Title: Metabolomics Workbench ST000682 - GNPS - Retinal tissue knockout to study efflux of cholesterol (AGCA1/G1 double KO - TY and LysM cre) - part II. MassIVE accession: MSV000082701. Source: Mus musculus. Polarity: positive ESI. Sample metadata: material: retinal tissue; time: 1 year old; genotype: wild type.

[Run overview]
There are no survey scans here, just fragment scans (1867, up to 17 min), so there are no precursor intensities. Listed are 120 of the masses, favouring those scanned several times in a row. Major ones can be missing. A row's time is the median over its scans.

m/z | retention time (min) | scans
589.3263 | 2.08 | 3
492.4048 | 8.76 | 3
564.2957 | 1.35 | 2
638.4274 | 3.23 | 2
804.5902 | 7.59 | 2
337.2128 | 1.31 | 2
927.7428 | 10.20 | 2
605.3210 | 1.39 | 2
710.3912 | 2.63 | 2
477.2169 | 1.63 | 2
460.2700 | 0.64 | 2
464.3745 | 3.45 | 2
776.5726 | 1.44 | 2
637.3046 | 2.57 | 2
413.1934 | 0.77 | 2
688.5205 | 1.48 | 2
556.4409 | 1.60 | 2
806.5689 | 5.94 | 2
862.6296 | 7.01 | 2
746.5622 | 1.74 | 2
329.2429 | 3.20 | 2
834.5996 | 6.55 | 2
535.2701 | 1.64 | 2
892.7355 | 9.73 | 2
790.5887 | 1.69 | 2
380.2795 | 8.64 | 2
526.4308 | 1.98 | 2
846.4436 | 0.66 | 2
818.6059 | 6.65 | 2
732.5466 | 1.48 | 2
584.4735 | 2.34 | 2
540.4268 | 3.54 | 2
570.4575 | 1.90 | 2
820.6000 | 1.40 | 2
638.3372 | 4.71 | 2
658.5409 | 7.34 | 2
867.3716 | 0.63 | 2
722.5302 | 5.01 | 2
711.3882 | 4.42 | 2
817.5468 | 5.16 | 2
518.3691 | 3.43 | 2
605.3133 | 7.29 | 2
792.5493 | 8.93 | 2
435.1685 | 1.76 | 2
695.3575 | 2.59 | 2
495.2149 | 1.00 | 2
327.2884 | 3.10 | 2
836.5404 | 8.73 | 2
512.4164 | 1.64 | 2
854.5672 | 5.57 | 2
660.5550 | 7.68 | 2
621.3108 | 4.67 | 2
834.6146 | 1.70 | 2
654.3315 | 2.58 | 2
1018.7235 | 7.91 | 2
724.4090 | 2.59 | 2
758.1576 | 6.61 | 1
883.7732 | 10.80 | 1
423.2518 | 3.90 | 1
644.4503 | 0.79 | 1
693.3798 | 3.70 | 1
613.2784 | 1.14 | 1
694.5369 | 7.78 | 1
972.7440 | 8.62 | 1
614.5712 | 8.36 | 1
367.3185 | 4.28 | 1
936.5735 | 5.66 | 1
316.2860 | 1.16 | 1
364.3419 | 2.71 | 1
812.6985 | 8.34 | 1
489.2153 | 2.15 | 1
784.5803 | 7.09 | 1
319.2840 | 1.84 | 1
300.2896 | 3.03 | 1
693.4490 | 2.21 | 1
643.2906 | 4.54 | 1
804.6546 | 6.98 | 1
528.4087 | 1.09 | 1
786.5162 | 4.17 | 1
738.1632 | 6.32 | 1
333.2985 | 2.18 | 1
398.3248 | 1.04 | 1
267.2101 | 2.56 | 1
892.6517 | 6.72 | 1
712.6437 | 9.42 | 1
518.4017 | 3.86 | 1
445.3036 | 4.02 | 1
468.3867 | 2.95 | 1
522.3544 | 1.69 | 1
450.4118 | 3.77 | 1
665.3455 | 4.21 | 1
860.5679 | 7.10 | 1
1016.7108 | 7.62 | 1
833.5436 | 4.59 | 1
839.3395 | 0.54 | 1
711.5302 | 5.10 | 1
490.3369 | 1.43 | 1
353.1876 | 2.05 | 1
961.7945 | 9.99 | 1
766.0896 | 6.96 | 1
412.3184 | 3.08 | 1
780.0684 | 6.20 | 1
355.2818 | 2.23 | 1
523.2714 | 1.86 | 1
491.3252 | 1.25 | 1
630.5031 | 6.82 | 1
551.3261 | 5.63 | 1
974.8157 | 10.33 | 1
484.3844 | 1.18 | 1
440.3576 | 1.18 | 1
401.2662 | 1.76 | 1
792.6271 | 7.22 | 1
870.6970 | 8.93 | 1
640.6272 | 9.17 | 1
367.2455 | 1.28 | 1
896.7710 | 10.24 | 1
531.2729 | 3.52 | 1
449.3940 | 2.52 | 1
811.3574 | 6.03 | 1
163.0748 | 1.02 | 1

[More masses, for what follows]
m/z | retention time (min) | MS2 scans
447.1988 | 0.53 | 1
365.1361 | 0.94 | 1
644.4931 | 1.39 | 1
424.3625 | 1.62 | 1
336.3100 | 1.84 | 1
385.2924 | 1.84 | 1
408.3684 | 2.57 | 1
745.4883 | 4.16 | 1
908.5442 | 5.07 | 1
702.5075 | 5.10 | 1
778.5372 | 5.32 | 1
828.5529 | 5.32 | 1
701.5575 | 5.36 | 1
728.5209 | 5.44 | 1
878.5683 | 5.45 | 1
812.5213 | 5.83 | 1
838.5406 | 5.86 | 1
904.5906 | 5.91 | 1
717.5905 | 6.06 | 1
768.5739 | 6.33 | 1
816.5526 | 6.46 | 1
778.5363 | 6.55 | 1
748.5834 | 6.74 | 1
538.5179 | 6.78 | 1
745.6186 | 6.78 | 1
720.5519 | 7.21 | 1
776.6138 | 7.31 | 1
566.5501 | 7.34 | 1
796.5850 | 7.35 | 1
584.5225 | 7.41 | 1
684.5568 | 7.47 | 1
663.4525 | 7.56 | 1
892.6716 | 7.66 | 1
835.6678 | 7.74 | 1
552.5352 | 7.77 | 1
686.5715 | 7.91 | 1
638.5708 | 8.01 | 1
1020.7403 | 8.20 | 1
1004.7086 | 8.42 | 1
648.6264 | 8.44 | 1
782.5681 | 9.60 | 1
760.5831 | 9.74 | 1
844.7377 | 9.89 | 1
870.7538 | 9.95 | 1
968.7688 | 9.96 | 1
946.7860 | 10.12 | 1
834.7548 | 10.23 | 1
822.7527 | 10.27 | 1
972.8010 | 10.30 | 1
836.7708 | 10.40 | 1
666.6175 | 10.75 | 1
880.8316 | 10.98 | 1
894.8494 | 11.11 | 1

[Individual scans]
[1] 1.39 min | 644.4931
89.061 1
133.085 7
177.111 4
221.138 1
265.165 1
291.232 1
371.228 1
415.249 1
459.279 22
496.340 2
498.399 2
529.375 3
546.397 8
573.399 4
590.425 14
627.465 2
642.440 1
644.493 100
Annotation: Fragment formulas: 627.465 C32H67O11+, 459.279 C20H43O11+, 133.085 C6H13O3+, 89.061 C4H9O2+. Tentatively CCCCCCCCCCCCOCCOCCOCCOCCOCCOCCOCCOCCOCCOCCO or a related isomer (C32H66O11, [M+NH4]+).

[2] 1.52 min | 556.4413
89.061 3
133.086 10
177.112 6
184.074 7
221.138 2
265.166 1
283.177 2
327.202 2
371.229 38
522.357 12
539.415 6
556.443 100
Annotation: Fragment formulas: 539.415 C28H59O9+, 371.229 C16H35O9+, 327.202 C14H31O8+, 177.112 C8H17O4+, 133.086 C6H13O3+, 89.061 C4H9O2+. Tentatively Octaethylene glycol monododecyl ether, CCCCCCCCCCCCOCCOCCOCCOCCOCCOCCOCCOCCO or a related isomer (C28H58O9, [M+NH4]+). Estimated probability 0.70. Class: Organooxygen compounds.

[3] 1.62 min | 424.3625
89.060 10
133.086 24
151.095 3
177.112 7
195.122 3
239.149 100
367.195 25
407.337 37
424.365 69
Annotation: Fragment formulas: 407.337 C22H47O6+, 239.149 C10H23O6+. [M+NH4]+ of C22H46O6; probably Laureth-5, CCCCCCCCCCCCOCCOCCOCCOCCOCCO or a near isomer. Estimated probability 0.78. Class: Organooxygen compounds.

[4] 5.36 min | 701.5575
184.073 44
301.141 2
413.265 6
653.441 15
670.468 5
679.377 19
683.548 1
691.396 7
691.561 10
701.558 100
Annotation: Fragments are those of a sphingomyelin. Mass fits SM 34:2;O2, C39H77N2O6P, as [M+H]+.

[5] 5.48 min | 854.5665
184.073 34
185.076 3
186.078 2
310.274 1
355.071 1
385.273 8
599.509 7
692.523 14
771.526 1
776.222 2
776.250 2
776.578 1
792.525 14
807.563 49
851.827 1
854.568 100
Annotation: Lipid: PC 42:10 (C50H80NO8P, [M+H]+). Sum composition; the individual chains are not resolved.

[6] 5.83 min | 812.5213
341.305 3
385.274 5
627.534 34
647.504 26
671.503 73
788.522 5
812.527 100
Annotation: Fragment formulas: 627.534 C41H71O4+, 341.305 C21H41O3+. phosphatidylethanolamine; PE 42:10; C47H74NO8P; [M+H]+.

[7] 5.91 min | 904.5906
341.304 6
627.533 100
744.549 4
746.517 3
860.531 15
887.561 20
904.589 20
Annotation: Assigned ions: 887.561 C47H84O13P+, 860.531 C44H79NO13P+, 627.533 C41H71O4+. Level 3: PI 38:4 | C47H83O13P | [M+NH4]+. Sum composition; the individual chains are not resolved.

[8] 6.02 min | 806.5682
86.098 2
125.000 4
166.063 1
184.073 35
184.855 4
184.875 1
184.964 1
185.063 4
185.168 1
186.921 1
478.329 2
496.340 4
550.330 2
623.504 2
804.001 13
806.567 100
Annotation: Peaks explained: 184.073 C5H15NO4P+, 125.000 C2H6O4P+. Level 3: PC 38:6 | C46H80NO8P | [M+H]+.

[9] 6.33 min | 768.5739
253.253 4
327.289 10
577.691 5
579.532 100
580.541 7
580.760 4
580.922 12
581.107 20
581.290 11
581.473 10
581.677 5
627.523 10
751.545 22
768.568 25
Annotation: Assigned ions: 751.545 C40H80O10P+, 627.523 C37H71O7+, 579.532 C37H71O4+, 327.289 C20H39O3+, 253.253 C17H33O+. PG 34:0, C40H79O10P, [M+NH4]+; phosphatidylglycerol (or its isomer BMP) by its class-specific fragments.

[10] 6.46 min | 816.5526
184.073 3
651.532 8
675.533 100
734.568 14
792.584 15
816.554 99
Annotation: phosphatidylethanolamine; PE 42:8; C47H78NO8P; [M+H]+.

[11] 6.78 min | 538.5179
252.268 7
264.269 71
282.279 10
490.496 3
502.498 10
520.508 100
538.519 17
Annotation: Assigned product ions: 520.508 C34H66NO2+, 502.498 C34H64NO+, 264.269 C18H34N+. Lipid: Cer 18:1;O2/16:0 (C34H67NO3, [M+H]+).

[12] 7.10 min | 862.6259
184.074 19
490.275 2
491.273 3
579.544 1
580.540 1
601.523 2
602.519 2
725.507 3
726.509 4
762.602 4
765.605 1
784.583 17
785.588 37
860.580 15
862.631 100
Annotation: Fragments: 785.588 C48H82O6P+, 784.583 C44H83NO8P+, 184.074 C5H15NO4P+. PC 42:6, C50H88NO8P, [M+H]+; phosphatidylcholine by its class-specific fragments. Sum composition; the individual chains are not resolved.

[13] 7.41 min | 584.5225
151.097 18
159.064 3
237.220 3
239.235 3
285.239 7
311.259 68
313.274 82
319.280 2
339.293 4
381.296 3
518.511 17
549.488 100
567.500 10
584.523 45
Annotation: Fragment formulas: 549.488 C35H65O4+, 313.274 C19H37O3+, 311.259 C19H35O3+, 151.097 C6H15O4+. Fragments are those of a diacylglycerol. Mass fits DG 16:0_16:1, C35H66O5, as [M+NH4]+.

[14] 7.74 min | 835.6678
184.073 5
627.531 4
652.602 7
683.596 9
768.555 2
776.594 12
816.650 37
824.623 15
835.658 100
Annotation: Probably SM 42:2;O2, C47H93N2O6P, as [M+Na]+. Estimated probability 0.83.

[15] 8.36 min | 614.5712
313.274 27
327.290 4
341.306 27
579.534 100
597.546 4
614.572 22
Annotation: diacylglycerol; DG 16:0_18:0; C37H72O5; [M+NH4]+.

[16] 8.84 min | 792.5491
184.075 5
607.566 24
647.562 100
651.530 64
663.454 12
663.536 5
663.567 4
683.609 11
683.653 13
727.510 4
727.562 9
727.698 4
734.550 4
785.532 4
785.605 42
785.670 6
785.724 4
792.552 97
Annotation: Fragment formulas: 727.510 C44H72O6P+, 663.454 C42H64O4P+, 647.562 C41H75O5+, 607.566 C39H75O4+. Level 3: PE 40:6 | C45H78NO8P | [M+H]+.

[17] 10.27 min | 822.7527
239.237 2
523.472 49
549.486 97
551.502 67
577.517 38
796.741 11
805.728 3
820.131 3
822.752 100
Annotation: Peaks explained: 577.517 C37H69O4+, 551.502 C35H67O4+, 549.486 C35H65O4+, 523.472 C33H63O4+. Level 3: TG 48:1 | C51H96O6 | [M+NH4]+.

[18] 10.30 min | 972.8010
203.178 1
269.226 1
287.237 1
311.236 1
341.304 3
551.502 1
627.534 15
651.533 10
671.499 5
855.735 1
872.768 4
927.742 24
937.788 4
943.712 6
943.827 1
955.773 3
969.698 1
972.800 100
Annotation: Assigned product ions: 927.742 C61H99O6+, 651.533 C43H71O4+, 627.534 C41H71O4+. [M+NH4]+ of TG 60:10, C63H102O6 (rule-based lipid annotation).

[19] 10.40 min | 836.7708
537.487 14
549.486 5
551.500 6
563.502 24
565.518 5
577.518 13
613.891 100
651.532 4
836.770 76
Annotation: Level 3: TG 49:1 | C52H98O6 | [M+NH4]+.

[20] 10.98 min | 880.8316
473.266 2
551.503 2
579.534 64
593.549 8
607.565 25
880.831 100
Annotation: Peaks explained: 607.565 C39H75O4+, 593.549 C38H73O4+, 579.534 C37H71O4+. Lipid: TG 52:0 (C55H106O6, [M+NH4]+).

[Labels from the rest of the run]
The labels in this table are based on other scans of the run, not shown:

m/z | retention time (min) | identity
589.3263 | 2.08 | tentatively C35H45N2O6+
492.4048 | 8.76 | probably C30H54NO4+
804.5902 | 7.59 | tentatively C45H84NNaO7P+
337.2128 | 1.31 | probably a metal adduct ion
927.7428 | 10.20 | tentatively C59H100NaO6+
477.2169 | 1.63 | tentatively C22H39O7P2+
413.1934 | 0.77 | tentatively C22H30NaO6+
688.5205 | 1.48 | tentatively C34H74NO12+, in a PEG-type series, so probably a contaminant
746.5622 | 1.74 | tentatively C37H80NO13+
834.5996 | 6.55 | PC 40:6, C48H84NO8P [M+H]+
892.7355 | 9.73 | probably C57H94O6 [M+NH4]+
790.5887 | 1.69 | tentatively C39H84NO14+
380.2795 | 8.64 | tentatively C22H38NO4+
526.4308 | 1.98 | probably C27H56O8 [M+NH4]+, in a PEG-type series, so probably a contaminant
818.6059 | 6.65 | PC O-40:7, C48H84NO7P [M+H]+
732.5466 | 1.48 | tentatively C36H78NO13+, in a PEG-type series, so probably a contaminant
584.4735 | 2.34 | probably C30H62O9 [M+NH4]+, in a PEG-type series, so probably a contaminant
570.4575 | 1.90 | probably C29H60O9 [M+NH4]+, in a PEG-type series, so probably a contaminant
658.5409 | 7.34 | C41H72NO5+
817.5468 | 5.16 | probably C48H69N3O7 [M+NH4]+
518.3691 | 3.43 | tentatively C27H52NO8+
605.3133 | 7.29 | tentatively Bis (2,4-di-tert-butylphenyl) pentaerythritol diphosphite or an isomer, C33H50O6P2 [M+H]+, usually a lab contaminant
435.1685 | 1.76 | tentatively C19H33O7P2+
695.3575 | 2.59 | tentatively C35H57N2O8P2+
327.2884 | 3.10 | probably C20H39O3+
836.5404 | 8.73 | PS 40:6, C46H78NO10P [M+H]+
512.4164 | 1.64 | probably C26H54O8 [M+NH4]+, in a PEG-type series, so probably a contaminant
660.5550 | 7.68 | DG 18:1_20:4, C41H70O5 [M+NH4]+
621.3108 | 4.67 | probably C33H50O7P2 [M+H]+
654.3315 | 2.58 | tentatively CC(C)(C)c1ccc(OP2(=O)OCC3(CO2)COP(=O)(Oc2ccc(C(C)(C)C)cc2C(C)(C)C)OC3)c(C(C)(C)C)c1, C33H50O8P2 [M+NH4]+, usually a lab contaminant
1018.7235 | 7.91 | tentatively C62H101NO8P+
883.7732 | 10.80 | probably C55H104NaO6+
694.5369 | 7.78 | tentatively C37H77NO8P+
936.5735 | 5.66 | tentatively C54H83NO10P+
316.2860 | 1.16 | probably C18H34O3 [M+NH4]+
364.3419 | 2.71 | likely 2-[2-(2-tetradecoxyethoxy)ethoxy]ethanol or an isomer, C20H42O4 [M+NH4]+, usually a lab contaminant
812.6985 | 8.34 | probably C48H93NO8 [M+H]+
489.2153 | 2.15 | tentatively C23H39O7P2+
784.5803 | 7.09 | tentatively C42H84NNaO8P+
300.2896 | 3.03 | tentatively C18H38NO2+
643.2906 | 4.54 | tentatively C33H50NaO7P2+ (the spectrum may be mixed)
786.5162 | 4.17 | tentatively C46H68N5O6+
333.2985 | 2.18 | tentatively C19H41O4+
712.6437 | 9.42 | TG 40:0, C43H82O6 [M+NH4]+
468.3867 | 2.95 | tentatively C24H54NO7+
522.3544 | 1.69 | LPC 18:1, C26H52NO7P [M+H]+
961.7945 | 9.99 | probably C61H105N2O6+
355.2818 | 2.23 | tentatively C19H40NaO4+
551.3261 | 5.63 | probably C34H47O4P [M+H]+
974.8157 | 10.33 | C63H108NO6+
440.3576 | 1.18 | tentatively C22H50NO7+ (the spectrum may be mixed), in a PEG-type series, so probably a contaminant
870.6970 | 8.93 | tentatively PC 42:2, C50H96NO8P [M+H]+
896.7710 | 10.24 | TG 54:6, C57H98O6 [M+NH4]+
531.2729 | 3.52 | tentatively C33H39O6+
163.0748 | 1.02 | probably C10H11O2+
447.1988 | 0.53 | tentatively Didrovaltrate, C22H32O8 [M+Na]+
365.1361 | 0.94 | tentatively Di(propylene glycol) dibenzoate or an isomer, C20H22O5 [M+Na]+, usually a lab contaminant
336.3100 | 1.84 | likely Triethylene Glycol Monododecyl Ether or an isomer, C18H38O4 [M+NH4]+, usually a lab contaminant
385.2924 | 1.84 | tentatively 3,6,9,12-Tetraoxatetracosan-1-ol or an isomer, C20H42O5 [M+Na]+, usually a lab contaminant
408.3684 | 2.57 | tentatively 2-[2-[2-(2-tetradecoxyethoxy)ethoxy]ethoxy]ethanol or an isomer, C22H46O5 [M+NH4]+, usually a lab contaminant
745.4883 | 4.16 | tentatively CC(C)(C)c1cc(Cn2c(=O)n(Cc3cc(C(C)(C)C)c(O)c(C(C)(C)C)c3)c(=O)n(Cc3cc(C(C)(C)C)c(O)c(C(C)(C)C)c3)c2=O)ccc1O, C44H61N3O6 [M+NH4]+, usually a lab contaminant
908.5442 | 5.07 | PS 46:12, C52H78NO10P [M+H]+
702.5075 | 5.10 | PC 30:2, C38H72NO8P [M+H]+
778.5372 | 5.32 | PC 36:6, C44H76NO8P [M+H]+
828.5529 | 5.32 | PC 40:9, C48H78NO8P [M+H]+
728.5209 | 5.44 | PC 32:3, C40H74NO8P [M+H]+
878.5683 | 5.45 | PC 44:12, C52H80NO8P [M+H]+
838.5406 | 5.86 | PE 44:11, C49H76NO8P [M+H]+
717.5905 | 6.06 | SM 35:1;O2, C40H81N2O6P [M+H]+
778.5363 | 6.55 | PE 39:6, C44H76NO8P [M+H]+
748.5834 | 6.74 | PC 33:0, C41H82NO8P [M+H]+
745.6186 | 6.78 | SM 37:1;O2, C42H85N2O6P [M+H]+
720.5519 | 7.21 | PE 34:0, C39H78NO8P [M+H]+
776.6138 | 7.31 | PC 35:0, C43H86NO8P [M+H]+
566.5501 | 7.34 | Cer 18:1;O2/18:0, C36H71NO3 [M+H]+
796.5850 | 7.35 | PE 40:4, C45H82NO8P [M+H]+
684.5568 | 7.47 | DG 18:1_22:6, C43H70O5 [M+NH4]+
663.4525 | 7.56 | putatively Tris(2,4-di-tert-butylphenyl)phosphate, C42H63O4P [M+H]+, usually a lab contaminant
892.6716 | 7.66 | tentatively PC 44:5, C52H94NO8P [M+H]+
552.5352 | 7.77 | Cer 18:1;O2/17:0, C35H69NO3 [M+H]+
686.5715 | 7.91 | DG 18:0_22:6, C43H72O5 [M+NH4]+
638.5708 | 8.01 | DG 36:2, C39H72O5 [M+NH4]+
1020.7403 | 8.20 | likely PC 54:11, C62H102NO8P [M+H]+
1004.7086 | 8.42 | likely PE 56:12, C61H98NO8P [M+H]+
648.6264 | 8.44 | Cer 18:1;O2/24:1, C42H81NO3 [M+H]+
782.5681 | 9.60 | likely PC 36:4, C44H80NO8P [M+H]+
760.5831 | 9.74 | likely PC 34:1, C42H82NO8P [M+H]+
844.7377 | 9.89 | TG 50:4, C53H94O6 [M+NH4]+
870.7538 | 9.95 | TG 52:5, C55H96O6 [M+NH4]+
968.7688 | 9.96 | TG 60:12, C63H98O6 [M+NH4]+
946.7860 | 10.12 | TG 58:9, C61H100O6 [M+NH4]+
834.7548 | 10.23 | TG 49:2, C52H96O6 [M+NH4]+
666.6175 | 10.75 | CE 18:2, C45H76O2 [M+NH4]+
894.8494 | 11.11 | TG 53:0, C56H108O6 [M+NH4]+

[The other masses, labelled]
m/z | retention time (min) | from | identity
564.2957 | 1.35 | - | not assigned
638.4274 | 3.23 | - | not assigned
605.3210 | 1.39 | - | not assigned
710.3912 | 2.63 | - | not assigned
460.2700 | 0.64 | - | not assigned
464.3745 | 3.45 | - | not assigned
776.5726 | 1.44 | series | likely a PEG-type polymer or detergent, one of a series 44.026 Da apart in neutral mass
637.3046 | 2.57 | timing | probably [M+H]+ of the molecule that gives 654.3315 (C33H50O8P2), usually a lab contaminant
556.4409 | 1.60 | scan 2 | tentatively Octaethylene glycol monododecyl ether or an isomer, C28H58O9 [M+NH4]+, usually a lab contaminant
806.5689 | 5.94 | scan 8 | PC 38:6, C46H80NO8P [M+H]+
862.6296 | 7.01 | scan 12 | PC 42:6, C50H88NO8P [M+H]+
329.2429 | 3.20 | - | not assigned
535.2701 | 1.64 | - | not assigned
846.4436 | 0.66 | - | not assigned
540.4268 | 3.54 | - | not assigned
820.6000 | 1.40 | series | likely a PEG-type polymer or detergent, one of a series 44.026 Da apart in neutral mass
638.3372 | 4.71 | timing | probably [M+NH4]+ of the molecule that gives 621.3108 (C33H50O7P2)
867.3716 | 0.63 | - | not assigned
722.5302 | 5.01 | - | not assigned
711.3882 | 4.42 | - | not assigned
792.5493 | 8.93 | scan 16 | PE 40:6, C45H78NO8P [M+H]+
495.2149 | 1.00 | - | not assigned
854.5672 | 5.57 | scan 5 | PC 42:10, C50H80NO8P [M+H]+
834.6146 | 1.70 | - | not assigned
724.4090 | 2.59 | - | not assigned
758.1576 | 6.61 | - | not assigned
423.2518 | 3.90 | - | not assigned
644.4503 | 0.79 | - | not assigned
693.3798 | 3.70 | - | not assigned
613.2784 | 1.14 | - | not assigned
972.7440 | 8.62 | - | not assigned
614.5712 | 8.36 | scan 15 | DG 16:0_18:0, C37H72O5 [M+NH4]+
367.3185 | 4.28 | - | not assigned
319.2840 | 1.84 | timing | probably [M+H]+ of the molecule that gives 336.3100 (likely Triethylene Glycol Monododecyl Ether or an isomer), usually a lab contaminant
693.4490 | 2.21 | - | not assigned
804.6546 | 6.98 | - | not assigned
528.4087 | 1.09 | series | likely a PEG-type polymer or detergent, one of a series 44.026 Da apart in neutral mass
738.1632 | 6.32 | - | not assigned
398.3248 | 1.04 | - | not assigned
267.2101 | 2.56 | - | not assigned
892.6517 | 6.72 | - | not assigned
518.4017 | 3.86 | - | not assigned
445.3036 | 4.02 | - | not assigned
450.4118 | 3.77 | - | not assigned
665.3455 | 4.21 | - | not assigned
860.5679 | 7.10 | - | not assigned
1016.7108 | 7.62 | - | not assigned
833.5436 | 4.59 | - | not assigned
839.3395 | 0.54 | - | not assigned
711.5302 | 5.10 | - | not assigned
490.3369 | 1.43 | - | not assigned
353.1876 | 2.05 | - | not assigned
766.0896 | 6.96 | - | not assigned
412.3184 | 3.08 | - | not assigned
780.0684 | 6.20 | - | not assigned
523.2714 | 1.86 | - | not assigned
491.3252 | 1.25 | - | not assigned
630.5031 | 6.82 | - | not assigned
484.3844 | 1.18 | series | likely a PEG-type polymer or detergent, one of a series 44.026 Da apart in neutral mass
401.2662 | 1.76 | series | likely a PEG-type polymer or detergent, one of a series 44.026 Da apart in neutral mass
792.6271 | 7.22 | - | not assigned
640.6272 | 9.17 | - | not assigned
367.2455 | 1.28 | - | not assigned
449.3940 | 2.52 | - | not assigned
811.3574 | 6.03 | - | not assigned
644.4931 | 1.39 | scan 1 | tentatively CCCCCCCCCCCCOCCOCCOCCOCCOCCOCCOCCOCCOCCOCCO or an isomer, C32H66O11 [M+NH4]+, usually a lab contaminant
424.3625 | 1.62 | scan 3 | likely Laureth-5 or an isomer, C22H46O6 [M+NH4]+, usually a lab contaminant
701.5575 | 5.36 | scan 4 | SM 34:2;O2, C39H77N2O6P [M+H]+
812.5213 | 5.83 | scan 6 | PE 42:10, C47H74NO8P [M+H]+
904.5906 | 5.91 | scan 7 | PI 38:4, C47H83O13P [M+NH4]+
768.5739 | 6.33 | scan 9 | PG 34:0 or its isomer BMP, C40H79O10P [M+NH4]+
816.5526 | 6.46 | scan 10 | PE 42:8, C47H78NO8P [M+H]+
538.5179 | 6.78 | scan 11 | Cer 18:1;O2/16:0, C34H67NO3 [M+H]+
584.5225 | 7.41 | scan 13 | DG 16:0_16:1, C35H66O5 [M+NH4]+
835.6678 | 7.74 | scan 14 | likely SM 42:2;O2, C47H93N2O6P [M+Na]+
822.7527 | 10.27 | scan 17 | TG 48:1, C51H96O6 [M+NH4]+
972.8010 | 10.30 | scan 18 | TG 60:10, C63H102O6 [M+NH4]+
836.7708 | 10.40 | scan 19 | TG 49:1, C52H98O6 [M+NH4]+
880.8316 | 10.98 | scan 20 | TG 52:0, C55H106O6 [M+NH4]+

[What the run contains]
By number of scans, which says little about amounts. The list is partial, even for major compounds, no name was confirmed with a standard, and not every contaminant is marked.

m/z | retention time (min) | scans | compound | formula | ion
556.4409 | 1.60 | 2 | tentatively Octaethylene glycol monododecyl ether or an isomer, usually a lab contaminant | C28H58O9 | [M+NH4]+
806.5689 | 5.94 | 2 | PC 38:6 | C46H80NO8P | [M+H]+
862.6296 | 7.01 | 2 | PC 42:6 | C50H88NO8P | [M+H]+
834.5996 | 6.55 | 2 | PC 40:6 | C48H84NO8P | [M+H]+
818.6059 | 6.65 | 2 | PC O-40:7 | C48H84NO7P | [M+H]+
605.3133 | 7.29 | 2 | tentatively Bis (2,4-di-tert-butylphenyl) pentaerythritol diphosphite or an isomer, usually a lab contaminant | C33H50O6P2 | [M+H]+
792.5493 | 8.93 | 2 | PE 40:6 | C45H78NO8P | [M+H]+
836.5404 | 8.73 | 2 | PS 40:6 | C46H78NO10P | [M+H]+
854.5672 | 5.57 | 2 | PC 42:10 | C50H80NO8P | [M+H]+
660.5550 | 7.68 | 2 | DG 18:1_20:4 | C41H70O5 | [M+NH4]+
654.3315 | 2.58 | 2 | tentatively CC(C)(C)c1ccc(OP2(=O)OCC3(CO2)COP(=O)(Oc2ccc(C(C)(C)C)cc2C(C)(C)C)OC3)c(C(C)(C)C)c1, usually a lab contaminant | C33H50O8P2 | [M+NH4]+
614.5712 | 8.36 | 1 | DG 16:0_18:0 | C37H72O5 | [M+NH4]+
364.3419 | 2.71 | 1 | likely 2-[2-(2-tetradecoxyethoxy)ethoxy]ethanol or an isomer, usually a lab contaminant | C20H42O4 | [M+NH4]+
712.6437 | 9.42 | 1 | TG 40:0 | C43H82O6 | [M+NH4]+
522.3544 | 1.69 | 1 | LPC 18:1 | C26H52NO7P | [M+H]+
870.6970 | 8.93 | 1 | tentatively PC 42:2 | C50H96NO8P | [M+H]+
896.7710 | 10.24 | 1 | TG 54:6 | C57H98O6 | [M+NH4]+
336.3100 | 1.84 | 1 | likely Triethylene Glycol Monododecyl Ether or an isomer, usually a lab contaminant | C18H38O4 | [M+NH4]+
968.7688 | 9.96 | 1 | TG 60:12 | C63H98O6 | [M+NH4]+
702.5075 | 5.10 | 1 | PC 30:2 | C38H72NO8P | [M+H]+
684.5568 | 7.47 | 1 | DG 18:1_22:6 | C43H70O5 | [M+NH4]+
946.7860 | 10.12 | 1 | TG 58:9 | C61H100O6 | [M+NH4]+
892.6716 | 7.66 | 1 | tentatively PC 44:5 | C52H94NO8P | [M+H]+
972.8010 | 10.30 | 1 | TG 60:10 | C63H102O6 | [M+NH4]+
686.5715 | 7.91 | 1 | DG 18:0_22:6 | C43H72O5 | [M+NH4]+
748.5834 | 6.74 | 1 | PC 33:0 | C41H82NO8P | [M+H]+
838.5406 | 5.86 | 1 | PE 44:11 | C49H76NO8P | [M+H]+
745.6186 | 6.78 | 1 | SM 37:1;O2 | C42H85N2O6P | [M+H]+
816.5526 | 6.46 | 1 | PE 42:8 | C47H78NO8P | [M+H]+
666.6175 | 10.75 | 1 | CE 18:2 | C45H76O2 | [M+NH4]+
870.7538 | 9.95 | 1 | TG 52:5 | C55H96O6 | [M+NH4]+
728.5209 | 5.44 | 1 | PC 32:3 | C40H74NO8P | [M+H]+
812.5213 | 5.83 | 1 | PE 42:10 | C47H74NO8P | [M+H]+
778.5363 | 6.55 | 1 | PE 39:6 | C44H76NO8P | [M+H]+
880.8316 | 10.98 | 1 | TG 52:0 | C55H106O6 | [M+NH4]+
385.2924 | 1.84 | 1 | tentatively 3,6,9,12-Tetraoxatetracosan-1-ol or an isomer, usually a lab contaminant | C20H42O5 | [M+Na]+
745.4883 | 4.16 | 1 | tentatively CC(C)(C)c1cc(Cn2c(=O)n(Cc3cc(C(C)(C)C)c(O)c(C(C)(C)C)c3)c(=O)n(Cc3cc(C(C)(C)C)c(O)c(C(C)(C)C)c3)c2=O)ccc1O, usually a lab contaminant | C44H61N3O6 | [M+NH4]+
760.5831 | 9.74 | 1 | likely PC 34:1 | C42H82NO8P | [M+H]+
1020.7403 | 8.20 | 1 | likely PC 54:11 | C62H102NO8P | [M+H]+
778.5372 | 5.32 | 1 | PC 36:6 | C44H76NO8P | [M+H]+
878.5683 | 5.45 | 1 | PC 44:12 | C52H80NO8P | [M+H]+
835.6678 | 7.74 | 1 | likely SM 42:2;O2 | C47H93N2O6P | [M+Na]+
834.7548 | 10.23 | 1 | TG 49:2 | C52H96O6 | [M+NH4]+
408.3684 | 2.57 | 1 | tentatively 2-[2-[2-(2-tetradecoxyethoxy)ethoxy]ethoxy]ethanol or an isomer, usually a lab contaminant | C22H46O5 | [M+NH4]+
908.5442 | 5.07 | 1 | PS 46:12 | C52H78NO10P | [M+H]+
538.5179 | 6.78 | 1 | Cer 18:1;O2/16:0 | C34H67NO3 | [M+H]+
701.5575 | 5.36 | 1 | SM 34:2;O2 | C39H77N2O6P | [M+H]+
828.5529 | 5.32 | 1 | PC 40:9 | C48H78NO8P | [M+H]+
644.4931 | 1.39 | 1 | tentatively CCCCCCCCCCCCOCCOCCOCCOCCOCCOCCOCCOCCOCCOCCO or an isomer, usually a lab contaminant | C32H66O11 | [M+NH4]+
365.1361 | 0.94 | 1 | tentatively Di(propylene glycol) dibenzoate or an isomer, usually a lab contaminant | C20H22O5 | [M+Na]+
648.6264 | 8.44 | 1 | Cer 18:1;O2/24:1 | C42H81NO3 | [M+H]+
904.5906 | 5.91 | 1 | PI 38:4 | C47H83O13P | [M+NH4]+
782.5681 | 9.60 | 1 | likely PC 36:4 | C44H80NO8P | [M+H]+
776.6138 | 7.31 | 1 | PC 35:0 | C43H86NO8P | [M+H]+
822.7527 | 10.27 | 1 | TG 48:1 | C51H96O6 | [M+NH4]+
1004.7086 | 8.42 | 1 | likely PE 56:12 | C61H98NO8P | [M+H]+
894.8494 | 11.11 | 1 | TG 53:0 | C56H108O6 | [M+NH4]+
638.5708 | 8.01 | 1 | DG 36:2 | C39H72O5 | [M+NH4]+
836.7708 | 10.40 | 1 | TG 49:1 | C52H98O6 | [M+NH4]+
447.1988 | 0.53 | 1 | tentatively Didrovaltrate | C22H32O8 | [M+Na]+
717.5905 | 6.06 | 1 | SM 35:1;O2 | C40H81N2O6P | [M+H]+
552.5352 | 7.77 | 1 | Cer 18:1;O2/17:0 | C35H69NO3 | [M+H]+
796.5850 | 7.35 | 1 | PE 40:4 | C45H82NO8P | [M+H]+
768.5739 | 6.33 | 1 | PG 34:0 or its isomer BMP | C40H79O10P | [M+NH4]+
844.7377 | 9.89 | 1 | TG 50:4 | C53H94O6 | [M+NH4]+
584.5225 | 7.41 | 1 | DG 16:0_16:1 | C35H66O5 | [M+NH4]+
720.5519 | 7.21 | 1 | PE 34:0 | C39H78NO8P | [M+H]+
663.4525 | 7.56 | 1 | putatively Tris(2,4-di-tert-butylphenyl)phosphate, usually a lab contaminant | C42H63O4P | [M+H]+
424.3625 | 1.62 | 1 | likely Laureth-5 or an isomer, usually a lab contaminant | C22H46O6 | [M+NH4]+
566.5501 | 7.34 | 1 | Cer 18:1;O2/18:0 | C36H71NO3 | [M+H]+